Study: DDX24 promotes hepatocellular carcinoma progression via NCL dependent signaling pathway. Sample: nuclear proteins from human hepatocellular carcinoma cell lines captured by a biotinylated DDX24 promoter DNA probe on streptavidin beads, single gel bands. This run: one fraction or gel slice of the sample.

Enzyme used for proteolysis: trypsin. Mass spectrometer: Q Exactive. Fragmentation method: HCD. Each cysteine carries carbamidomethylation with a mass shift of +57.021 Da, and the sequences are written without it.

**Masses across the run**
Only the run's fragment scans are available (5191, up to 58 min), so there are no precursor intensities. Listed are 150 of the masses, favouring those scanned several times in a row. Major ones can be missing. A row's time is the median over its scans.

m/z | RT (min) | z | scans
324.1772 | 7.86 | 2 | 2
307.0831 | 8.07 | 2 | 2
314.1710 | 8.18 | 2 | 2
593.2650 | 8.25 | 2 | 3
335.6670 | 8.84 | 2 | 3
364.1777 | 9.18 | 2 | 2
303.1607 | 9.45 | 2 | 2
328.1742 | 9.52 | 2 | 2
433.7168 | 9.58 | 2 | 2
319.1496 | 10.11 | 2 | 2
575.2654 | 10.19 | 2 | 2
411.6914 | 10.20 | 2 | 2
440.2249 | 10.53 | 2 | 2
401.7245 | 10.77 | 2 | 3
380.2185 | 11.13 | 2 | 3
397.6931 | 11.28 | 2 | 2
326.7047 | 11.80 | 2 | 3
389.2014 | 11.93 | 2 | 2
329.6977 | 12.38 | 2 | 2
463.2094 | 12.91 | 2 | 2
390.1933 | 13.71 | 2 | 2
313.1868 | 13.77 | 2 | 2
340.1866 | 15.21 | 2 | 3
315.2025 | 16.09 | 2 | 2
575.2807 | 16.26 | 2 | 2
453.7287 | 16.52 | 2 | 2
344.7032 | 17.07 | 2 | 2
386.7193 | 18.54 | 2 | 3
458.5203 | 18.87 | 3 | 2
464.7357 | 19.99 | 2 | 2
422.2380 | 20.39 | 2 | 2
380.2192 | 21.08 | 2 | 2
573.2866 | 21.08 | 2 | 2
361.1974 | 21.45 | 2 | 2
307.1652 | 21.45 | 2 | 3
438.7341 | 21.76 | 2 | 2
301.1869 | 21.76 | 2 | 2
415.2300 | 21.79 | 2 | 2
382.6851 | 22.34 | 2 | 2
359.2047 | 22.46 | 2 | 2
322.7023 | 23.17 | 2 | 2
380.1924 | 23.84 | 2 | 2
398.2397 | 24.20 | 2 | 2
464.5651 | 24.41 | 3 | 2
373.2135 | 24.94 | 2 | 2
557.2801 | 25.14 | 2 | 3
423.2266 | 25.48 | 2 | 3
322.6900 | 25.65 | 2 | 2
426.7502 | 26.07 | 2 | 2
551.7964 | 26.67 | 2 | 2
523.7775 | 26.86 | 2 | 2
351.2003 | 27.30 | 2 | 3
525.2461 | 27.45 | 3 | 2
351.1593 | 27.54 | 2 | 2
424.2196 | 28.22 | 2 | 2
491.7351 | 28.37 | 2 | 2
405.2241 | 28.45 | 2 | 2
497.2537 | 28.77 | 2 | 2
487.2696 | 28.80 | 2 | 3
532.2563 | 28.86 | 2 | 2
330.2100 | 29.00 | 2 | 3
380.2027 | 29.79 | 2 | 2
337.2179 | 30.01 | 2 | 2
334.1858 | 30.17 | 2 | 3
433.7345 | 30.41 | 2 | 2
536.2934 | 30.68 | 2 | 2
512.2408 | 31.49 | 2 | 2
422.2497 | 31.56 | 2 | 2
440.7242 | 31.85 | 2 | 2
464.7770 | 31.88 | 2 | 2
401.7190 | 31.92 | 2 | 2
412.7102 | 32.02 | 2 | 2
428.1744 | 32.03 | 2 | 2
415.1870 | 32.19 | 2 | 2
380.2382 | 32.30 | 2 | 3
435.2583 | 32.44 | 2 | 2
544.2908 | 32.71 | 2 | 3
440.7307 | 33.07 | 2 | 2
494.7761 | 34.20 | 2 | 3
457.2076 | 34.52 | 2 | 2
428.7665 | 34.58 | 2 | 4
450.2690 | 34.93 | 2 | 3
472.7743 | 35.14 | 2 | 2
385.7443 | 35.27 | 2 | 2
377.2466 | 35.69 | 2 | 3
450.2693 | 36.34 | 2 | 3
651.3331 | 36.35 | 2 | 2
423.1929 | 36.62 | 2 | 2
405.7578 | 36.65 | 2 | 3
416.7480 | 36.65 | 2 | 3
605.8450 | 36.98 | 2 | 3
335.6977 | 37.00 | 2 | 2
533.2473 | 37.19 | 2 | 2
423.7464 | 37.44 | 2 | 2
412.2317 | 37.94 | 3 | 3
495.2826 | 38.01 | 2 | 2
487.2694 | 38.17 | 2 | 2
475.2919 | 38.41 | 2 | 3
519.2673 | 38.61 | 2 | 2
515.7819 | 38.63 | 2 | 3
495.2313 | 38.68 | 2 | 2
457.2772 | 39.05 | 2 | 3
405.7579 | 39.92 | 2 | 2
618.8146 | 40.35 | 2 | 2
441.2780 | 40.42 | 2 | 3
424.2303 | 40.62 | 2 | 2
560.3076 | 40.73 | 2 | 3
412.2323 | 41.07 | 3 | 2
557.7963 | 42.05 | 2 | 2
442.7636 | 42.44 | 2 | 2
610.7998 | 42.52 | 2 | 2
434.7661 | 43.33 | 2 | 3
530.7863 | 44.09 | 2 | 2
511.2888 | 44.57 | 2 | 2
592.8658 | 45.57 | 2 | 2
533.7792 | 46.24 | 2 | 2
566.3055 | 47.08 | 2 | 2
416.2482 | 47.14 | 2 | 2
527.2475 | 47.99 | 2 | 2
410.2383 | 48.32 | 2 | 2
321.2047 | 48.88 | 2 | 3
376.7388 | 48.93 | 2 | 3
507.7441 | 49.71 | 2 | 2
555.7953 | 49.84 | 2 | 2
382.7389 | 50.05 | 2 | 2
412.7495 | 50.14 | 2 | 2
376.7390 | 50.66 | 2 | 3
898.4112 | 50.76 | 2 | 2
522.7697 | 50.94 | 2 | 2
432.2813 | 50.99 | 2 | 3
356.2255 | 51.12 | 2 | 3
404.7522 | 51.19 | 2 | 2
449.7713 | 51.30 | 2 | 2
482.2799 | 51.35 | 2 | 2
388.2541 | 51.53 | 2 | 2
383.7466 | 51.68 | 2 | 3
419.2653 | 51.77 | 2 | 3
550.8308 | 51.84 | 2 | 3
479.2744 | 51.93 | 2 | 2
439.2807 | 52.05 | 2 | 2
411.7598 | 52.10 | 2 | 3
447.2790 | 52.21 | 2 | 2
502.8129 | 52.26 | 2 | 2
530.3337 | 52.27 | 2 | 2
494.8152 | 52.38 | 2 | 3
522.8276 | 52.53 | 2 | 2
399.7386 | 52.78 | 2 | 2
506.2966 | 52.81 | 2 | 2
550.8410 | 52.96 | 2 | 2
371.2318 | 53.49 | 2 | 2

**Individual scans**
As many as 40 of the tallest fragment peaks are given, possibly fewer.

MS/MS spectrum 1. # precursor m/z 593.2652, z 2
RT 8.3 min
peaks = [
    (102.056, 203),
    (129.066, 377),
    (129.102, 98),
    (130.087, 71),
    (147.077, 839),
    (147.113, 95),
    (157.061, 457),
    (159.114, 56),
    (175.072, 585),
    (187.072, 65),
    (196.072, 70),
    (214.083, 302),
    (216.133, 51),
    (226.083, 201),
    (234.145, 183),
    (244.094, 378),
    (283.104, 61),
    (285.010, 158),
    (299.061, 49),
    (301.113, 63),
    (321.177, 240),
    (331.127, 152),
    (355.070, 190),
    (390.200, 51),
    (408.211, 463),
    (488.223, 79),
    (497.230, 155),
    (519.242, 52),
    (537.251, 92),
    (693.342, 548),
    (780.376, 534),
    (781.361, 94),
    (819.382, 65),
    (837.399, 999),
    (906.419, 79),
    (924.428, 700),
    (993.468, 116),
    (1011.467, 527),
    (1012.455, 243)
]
Ions assigned: y(1)+ = 147.113, y(2)+ = 234.145, y(3)+ = 321.177, y(4)+ = 408.211, y(5)+ = 537.251, y(7)+ = 693.342, y(8)+ = 780.376, y(9)+ = 837.399, y(10)+ = 924.428, y(11)+ = 1011.467, b(2)+ = 175.072, y(1)-H2O+ = 129.102, y(1)-NH3+ = 130.087, y(2)-H2O+ = 216.133, y(4)-H2O+ = 390.200, y(5)-H2O+ = 519.242, y(9)-H2O+ = 819.382, y(10)-H2O+ = 906.419, y(11)-H2O++ = 497.230, b(2)-H2O+ = 157.061, b(3)-H2O+ = 244.094, b(4)-H2O+ = 331.127, a(2)+ = 147.077, internal GE = 187.072, imm E = 102.056
First choice: SSSSGSVGESSSK
Match confidence: 98%
From: Keratin, type I cytoskeletal 10 (KRT10, P13645) (or a close relative), a common contaminant

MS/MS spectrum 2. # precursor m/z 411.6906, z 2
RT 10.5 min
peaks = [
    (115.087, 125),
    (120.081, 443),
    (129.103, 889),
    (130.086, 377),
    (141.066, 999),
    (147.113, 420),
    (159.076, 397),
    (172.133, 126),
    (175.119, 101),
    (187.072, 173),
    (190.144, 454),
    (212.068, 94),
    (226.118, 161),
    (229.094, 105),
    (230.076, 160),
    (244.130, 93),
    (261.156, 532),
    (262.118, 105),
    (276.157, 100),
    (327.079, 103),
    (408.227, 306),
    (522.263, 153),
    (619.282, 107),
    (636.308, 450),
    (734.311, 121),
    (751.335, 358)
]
Ions assigned: y(1)+ = 147.113, y(2)+ = 261.156, y(3)+ = 408.227, y(4)+ = 522.263, y(5)+ = 636.308, y(6)+ = 751.335, b(2)+ = 187.072, y(1)-H2O+ = 129.103, y(1)-NH3+ = 130.086, y(2)-NH3+ = 244.130, y(5)-NH3+ = 619.282, y(6)-NH3+ = 734.311, a(2)+ = 159.076, internal NN = 229.094, internal DN = 230.076, internal NF = 262.118, imm F = 120.081
First choice: ADNNFNK
Match confidence: 99%
From: Immunoglobulin G-binding protein A (spa, P38507, Staphylococcus aureus), a common contaminant

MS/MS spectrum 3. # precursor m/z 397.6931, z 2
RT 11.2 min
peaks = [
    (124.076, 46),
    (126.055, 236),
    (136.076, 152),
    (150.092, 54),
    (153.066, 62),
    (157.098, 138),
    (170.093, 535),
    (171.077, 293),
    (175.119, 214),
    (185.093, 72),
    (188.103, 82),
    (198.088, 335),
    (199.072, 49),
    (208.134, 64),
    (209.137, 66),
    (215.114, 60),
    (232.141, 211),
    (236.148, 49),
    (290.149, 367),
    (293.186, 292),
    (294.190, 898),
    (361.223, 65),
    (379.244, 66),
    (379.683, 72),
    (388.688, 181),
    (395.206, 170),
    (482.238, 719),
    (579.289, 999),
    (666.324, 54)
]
Ions assigned: y(1)+ = 175.119, y(2)+ = 232.141, y(3)+ = 395.206, y(4)+ = 482.238, y(5)+ = 579.289, y(5)++ = 290.149, y(6)+ = 666.324, y(2)-NH3+ = 215.114, b(2)-H2O+ = 198.088, b(2)-NH3+ = 199.072, a(2)+ = 188.103, precursor-H2O++ = 388.688, internal SP-CO = 157.098, internal SP = 185.093, imm Y = 136.076
First choice: QSPSYGR
Match confidence: 99%
From: Hornerin (HRNR, Q86YZ3), a common contaminant

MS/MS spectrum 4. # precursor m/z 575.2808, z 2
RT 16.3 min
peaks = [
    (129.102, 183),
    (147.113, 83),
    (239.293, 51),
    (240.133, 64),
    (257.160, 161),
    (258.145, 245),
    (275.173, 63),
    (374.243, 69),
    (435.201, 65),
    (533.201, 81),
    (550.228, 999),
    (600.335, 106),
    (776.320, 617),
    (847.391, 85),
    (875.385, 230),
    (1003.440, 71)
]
Ions assigned: y(1)+ = 147.113, y(2)+ = 275.173, y(3)+ = 374.243, y(5)+ = 600.335, b(3)+ = 435.201, b(4)+ = 550.228, b(6)+ = 776.320, b(7)+ = 875.385, b(8)+ = 1003.440, y(1)-H2O+ = 129.102, y(2)-H2O+ = 257.160, y(2)-NH3+ = 258.145, b(4)-NH3+ = 533.201, a(7)+ = 847.391
First choice: RYDDPEVQK
Match confidence: 99%
From: Stress-70 protein, mitochondrial (HSPA9, P38646)

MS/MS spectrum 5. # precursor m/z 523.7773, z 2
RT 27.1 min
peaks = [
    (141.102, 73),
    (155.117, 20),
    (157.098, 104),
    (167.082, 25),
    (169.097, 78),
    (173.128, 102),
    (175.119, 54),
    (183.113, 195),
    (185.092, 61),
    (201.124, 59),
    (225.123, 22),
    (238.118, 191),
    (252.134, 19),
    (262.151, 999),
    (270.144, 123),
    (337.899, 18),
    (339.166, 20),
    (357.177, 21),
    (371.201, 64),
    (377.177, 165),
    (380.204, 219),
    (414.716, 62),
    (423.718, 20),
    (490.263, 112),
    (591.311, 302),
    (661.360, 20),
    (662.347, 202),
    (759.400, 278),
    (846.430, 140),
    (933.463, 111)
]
Ions assigned: y(1)+ = 175.119, y(2)+ = 262.151, y(3)+ = 377.177, y(4)+ = 490.263, y(5)+ = 591.311, y(6)+ = 662.347, y(7)+ = 759.400, y(7)++ = 380.204, y(8)+ = 846.430, y(8)++ = 423.718, y(9)+ = 933.463, b(2)+ = 201.124, y(7)-H2O++ = 371.201, y(8)-H2O++ = 414.716, b(2)-H2O+ = 183.113, b(3)-H2O+ = 270.144, a(2)+ = 173.128, internal PA-CO = 141.102, internal SP-CO = 157.098, internal SP-H2O = 167.082, internal PA = 169.097, internal SP = 185.092, internal SPAT = 357.177
First choice: LSSPATLN(deam)SR
Match confidence: 99%
From: Trypsin (P00761, Sus scrofa), a common contaminant

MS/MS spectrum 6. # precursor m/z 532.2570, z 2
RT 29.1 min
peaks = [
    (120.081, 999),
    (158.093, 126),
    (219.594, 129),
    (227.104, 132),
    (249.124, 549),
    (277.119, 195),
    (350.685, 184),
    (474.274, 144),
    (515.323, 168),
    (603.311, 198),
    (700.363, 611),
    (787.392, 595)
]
Ions assigned: y(5)+ = 603.311, y(6)+ = 700.363, y(6)++ = 350.685, y(7)+ = 787.392, b(2)+ = 277.119, y(1)-NH3+ = 158.093, a(2)+ = 249.124, internal PE = 227.104, imm F = 120.081
First choice: FESPEVAER
Match confidence: 99%
From: Heterogeneous nuclear ribonucleoprotein M (HNRNPM, P52272)

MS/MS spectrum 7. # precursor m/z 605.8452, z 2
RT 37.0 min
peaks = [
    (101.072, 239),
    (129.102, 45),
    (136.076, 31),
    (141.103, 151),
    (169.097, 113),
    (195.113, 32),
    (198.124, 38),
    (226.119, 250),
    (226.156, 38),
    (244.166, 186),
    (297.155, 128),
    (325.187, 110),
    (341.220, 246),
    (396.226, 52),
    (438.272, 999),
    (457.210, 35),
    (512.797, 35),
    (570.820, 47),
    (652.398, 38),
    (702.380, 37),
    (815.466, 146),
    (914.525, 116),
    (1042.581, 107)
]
Ions assigned: y(2)+ = 244.166, y(3)+ = 341.220, y(4)+ = 438.272, y(6)+ = 652.398, y(7)+ = 815.466, y(8)+ = 914.525, y(9)+ = 1042.581, b(2)+ = 169.097, b(3)+ = 297.155, b(4)+ = 396.226, y(1)-H2O+ = 129.102, y(2)-H2O+ = 226.156, y(9)-H2O++ = 512.797, a(2)+ = 141.103, internal PP = 195.113, internal PQ-CO = 198.124, internal PQ = 226.119, internal PQV = 325.187, internal PQVYTI = 702.380, imm Q = 101.072, imm Y = 136.076
First choice: APQVYTIPPPK
Match confidence: 99%

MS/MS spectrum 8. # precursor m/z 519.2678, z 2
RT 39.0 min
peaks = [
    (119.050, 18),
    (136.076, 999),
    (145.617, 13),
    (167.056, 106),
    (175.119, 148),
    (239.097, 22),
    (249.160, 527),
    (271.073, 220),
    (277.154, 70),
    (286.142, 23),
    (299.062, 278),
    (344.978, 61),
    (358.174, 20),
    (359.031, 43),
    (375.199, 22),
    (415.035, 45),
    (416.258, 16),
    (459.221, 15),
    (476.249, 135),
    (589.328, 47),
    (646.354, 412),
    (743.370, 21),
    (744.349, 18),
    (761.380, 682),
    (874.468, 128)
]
Ions assigned: y(1)+ = 175.119, y(3)+ = 375.199, y(4)+ = 476.249, y(5)+ = 589.328, y(6)+ = 646.354, y(7)+ = 761.380, y(8)+ = 874.468, b(2)+ = 277.154, y(3)-NH3+ = 358.174, y(4)-NH3+ = 459.221, y(7)-H2O+ = 743.370, y(7)-NH3+ = 744.349, a(2)+ = 249.160, internal LDG = 286.142, imm Y = 136.076
First choice: YLDGLTAER
Match confidence: 99%
From: Keratin, type II cytoskeletal 2 epidermal (KRT2, P35908) (or a close relative), a common contaminant

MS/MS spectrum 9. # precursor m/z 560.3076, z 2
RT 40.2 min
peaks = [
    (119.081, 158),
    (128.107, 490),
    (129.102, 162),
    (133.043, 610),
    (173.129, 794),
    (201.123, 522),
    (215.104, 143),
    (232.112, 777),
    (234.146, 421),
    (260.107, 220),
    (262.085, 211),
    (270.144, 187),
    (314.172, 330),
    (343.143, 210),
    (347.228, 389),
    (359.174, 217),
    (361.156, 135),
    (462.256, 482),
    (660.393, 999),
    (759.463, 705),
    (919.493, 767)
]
Ions assigned: y(2)+ = 234.146, y(3)+ = 347.228, y(4)+ = 462.256, y(6)+ = 660.393, y(7)+ = 759.463, y(8)+ = 919.493, b(2)+ = 201.123, b(3)+ = 361.156, y(1)-H2O+ = 129.102, b(3)-H2O+ = 343.143, a(2)+ = 173.129, internal VD = 215.104, internal CV-CO = 232.112, internal CV = 260.107, internal TC = 262.085, internal VVD = 314.172, internal CVV = 359.174, imm C(cam) = 133.043
First choice: VTCVVVDISK
Match confidence: 99%

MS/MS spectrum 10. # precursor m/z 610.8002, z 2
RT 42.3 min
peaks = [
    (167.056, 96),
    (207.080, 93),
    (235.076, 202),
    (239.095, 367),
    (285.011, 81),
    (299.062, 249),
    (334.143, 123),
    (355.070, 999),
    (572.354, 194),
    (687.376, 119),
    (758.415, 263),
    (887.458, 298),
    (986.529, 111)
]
Ions assigned: y(5)+ = 572.354, y(6)+ = 687.376, y(7)+ = 758.415, y(8)+ = 887.458, y(9)+ = 986.529, b(2)+ = 235.076, b(3)+ = 334.143, a(2)+ = 207.080
First choice: M(ox)SVEADINGLR
Match confidence: 99%
From: Keratin, type I cytoskeletal 14 (KRT14, P02533) (or a close relative), a common contaminant

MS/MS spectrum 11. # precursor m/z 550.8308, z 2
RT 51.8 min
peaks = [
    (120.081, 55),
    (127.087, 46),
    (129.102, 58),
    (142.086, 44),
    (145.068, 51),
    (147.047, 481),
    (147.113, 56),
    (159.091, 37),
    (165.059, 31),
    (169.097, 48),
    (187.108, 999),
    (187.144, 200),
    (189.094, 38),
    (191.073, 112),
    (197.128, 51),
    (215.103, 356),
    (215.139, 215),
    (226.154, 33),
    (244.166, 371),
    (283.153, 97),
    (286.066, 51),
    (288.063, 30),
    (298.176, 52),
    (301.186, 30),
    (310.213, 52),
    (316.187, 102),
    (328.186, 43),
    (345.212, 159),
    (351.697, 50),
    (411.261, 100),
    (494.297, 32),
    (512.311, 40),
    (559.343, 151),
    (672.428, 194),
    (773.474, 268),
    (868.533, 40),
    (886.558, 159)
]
Ions assigned: y(1)+ = 147.113, y(2)+ = 244.166, y(3)+ = 345.212, y(5)+ = 559.343, y(6)+ = 672.428, y(7)+ = 773.474, y(8)+ = 886.558, b(2)+ = 215.103, b(3)+ = 328.186, y(1)-H2O+ = 129.102, y(2)-H2O+ = 226.154, a(2)+ = 187.108, internal LT-CO = 187.144, internal LT-H2O = 197.128, internal LT = 215.139, internal TIT-H2O = 298.176, internal TIT = 316.187
First choice: DVLTITLTPK
Match confidence: 99%

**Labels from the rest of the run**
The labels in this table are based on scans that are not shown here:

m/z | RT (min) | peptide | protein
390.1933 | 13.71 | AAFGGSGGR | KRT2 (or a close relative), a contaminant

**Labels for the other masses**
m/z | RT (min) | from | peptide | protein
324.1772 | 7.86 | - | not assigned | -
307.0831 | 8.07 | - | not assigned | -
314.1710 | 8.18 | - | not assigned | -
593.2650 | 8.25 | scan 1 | SSSSGSVGESSSK | KRT10 (or a close relative), a contaminant
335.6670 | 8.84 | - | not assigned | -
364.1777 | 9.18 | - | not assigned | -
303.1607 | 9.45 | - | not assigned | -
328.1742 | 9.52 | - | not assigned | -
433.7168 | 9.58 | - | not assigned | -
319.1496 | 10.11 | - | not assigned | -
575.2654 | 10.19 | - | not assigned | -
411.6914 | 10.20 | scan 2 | ADNNFNK | spa of Staphylococcus aureus, a contaminant
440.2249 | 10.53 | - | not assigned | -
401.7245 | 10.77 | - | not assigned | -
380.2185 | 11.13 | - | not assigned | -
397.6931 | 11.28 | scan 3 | QSPSYGR | HRNR, a contaminant
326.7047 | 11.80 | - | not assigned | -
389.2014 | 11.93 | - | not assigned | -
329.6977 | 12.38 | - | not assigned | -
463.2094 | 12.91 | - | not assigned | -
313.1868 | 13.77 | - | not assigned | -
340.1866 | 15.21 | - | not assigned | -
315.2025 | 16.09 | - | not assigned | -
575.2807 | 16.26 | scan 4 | RYDDPEVQK | HSPA9
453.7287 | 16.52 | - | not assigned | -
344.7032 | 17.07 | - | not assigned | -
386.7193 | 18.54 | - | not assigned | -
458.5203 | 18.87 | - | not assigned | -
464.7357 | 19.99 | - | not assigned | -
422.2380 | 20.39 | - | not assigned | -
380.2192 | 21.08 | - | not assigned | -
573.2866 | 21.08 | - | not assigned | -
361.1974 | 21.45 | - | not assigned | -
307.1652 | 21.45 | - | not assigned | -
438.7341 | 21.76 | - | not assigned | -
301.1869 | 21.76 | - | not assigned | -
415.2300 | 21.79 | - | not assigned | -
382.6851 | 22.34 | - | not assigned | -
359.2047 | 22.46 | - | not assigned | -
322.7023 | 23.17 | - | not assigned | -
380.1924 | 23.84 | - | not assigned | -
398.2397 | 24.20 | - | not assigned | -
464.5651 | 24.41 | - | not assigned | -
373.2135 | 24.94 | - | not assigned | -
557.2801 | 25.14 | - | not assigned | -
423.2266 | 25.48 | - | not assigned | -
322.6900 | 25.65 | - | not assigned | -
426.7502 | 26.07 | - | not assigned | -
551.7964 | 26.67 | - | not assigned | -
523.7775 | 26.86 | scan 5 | LSSPATLN(deam)SR | Trypsin (P00761) of Sus scrofa, a contaminant
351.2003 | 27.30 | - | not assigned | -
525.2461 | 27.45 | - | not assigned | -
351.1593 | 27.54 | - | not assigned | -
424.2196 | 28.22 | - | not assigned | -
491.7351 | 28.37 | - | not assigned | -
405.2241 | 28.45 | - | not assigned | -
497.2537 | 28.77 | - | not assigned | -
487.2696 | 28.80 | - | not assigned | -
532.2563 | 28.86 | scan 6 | FESPEVAER | HNRNPM
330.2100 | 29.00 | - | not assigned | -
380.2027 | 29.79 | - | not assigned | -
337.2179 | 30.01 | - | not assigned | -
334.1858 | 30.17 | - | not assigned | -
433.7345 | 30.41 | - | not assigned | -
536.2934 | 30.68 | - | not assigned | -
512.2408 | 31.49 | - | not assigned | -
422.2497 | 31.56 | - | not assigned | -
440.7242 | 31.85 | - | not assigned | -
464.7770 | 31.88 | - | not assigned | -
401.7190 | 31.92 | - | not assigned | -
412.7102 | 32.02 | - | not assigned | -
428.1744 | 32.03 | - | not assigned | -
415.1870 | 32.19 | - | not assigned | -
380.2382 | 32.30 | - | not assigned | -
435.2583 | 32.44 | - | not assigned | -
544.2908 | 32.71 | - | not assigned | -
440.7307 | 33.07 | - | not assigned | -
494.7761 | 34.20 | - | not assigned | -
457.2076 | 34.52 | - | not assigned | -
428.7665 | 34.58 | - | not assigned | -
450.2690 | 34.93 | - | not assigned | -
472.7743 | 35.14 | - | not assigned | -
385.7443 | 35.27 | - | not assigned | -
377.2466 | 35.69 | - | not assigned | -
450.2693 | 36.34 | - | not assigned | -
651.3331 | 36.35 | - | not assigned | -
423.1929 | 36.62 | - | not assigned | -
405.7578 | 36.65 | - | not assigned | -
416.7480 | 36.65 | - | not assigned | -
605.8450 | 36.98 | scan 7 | APQVYTIPPPK | -
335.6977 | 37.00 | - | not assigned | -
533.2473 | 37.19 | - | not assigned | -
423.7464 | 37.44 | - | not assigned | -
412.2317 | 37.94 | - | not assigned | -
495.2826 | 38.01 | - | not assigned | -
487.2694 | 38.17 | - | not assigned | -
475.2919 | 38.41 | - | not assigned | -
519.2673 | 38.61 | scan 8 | YLDGLTAER | KRT2 (or a close relative), a contaminant
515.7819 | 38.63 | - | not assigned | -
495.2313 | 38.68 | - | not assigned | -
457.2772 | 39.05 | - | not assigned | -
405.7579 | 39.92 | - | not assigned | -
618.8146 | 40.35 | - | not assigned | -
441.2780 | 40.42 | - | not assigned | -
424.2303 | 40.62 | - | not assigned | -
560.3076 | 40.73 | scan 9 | VTCVVVDISK | -
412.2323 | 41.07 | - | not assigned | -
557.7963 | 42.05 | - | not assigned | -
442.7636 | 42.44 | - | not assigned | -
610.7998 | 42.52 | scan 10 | M(ox)SVEADINGLR | KRT14 (or a close relative), a contaminant
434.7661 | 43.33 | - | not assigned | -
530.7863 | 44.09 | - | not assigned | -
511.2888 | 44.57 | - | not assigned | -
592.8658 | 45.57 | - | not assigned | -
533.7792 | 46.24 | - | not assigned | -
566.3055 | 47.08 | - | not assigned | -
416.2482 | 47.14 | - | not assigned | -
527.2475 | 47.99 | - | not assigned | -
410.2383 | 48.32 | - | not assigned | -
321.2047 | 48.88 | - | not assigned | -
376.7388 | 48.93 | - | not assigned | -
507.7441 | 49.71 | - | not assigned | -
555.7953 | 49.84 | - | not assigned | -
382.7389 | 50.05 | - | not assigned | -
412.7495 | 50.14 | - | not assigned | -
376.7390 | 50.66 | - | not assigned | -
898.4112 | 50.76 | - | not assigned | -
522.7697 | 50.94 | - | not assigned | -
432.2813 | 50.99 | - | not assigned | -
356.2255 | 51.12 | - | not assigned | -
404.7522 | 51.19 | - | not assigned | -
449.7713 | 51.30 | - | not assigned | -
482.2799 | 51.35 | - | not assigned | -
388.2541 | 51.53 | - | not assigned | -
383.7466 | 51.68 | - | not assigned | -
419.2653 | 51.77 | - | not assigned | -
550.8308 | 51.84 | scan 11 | DVLTITLTPK | -
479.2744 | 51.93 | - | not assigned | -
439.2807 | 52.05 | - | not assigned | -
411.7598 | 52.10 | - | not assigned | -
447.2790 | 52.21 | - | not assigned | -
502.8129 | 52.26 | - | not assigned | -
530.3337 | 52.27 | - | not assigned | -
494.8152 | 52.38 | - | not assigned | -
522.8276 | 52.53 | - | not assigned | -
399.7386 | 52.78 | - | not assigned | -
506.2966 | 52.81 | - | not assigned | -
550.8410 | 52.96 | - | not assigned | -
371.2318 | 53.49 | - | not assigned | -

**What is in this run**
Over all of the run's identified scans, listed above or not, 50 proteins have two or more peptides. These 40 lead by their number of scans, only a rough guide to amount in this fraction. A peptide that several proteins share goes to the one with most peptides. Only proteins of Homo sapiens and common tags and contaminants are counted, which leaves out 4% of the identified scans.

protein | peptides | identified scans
Keratin, type II cytoskeletal 1 (KRT1, P04264), a common contaminant | 20 | 30
Keratin, type I cytoskeletal 10 (KRT10, P13645), a common contaminant | 16 | 22
Keratin, type II cytoskeletal 2 epidermal (KRT2, P35908), a common contaminant | 16 | 18
Keratin, type I cytoskeletal 9 (KRT9, P35527), a common contaminant | 12 | 15
Trypsin (P00761, Sus scrofa), a common contaminant | 4 | 14
Albumin (ALB, P02769, Bos taurus), a common contaminant | 11 | 12
Keratin, type I cytoskeletal 14 (KRT14, P02533), a common contaminant | 9 | 10
Actin, cytoplasmic 1 (ACTB, P60709) | 6 | 9
Glutathione S-transferase class-mu 26 kDa isozyme (P08515, Schistosoma japonicum) | 5 | 9
ATP-dependent RNA helicase DDX24 (DDX24, Q9GZR7) | 8 | 8
Endoplasmic reticulum chaperone BiP (HSPA5, P11021) | 7 | 8
Heterogeneous nuclear ribonucleoprotein M (HNRNPM, P52272) | 7 | 7
Polyadenylate-binding protein 1 (PABPC1, P11940) (or a close relative) | 6 | 7
Stress-70 protein, mitochondrial (HSPA9, P38646) | 6 | 7
Keratin, type II cytoskeletal 5 (KRT5, P13647), a common contaminant | 6 | 7
Albumin (ALB, P02768) | 5 | 7
Hornerin (HRNR, Q86YZ3), a common contaminant | 5 | 7
Probable ATP-dependent RNA helicase DDX5 (DDX5, P17844) | 6 | 6
Glyceraldehyde-3-phosphate dehydrogenase (GAPDH, P04406) | 5 | 5
Serine protease 1 (PRSS1, P00760, Bos taurus), a common contaminant | 3 | 5
Large ribosomal subunit protein uL3 (RPL3, P39023) | 4 | 4
Trifunctional enzyme subunit alpha, mitochondrial (HADHA, P40939) | 4 | 4
Mitochondrial import inner membrane translocase subunit TIM44 (TIMM44, O43615) | 4 | 4
Nucleolar RNA helicase 2 (DDX21, Q9NR30) | 4 | 4
Heat shock 70 kDa protein 1A (HSPA1A, P0DMV8) | 4 | 4
Amino acid transporter heavy chain SLC3A2 (SLC3A2, P08195) | 3 | 3
ATPase family AAA domain-containing protein 3A (ATAD3A, Q9NVI7) (or a close relative) | 3 | 3
Small ribosomal subunit protein mS29 (DAP3, P51398) | 3 | 3
Elongation factor Tu, mitochondrial (TUFM, P49411) | 3 | 3
X-ray repair cross-complementing protein 6 (XRCC6, P12956) | 3 | 3
Probable ATP-dependent RNA helicase DDX17 (DDX17, Q92841) | 3 | 3
Annexin A2 (ANXA2, P07355) | 3 | 3
ATP-dependent RNA helicase DDX3X (DDX3X, O00571) (or a close relative) | 3 | 3
Dolichyl-diphosphooligosaccharide--protein glycosyltransferase subunit 1 (RPN1, P04843) | 3 | 3
Heterogeneous nuclear ribonucleoprotein U (HNRNPU, Q00839) | 2 | 2
Heat shock-related 70 kDa protein 2 (HSPA2, P54652) (or a close relative) | 2 | 2
Eukaryotic initiation factor 4A-I (EIF4A1, P60842) | 2 | 2
Electrogenic aspartate/glutamate antiporter SLC25A13, mitochondrial (SLC25A13, Q9UJS0) | 2 | 2
Fructose-bisphosphate aldolase A (ALDOA, P04075) | 2 | 2
ATP-dependent RNA helicase DDX55 (DDX55, Q8NHQ9) | 2 | 2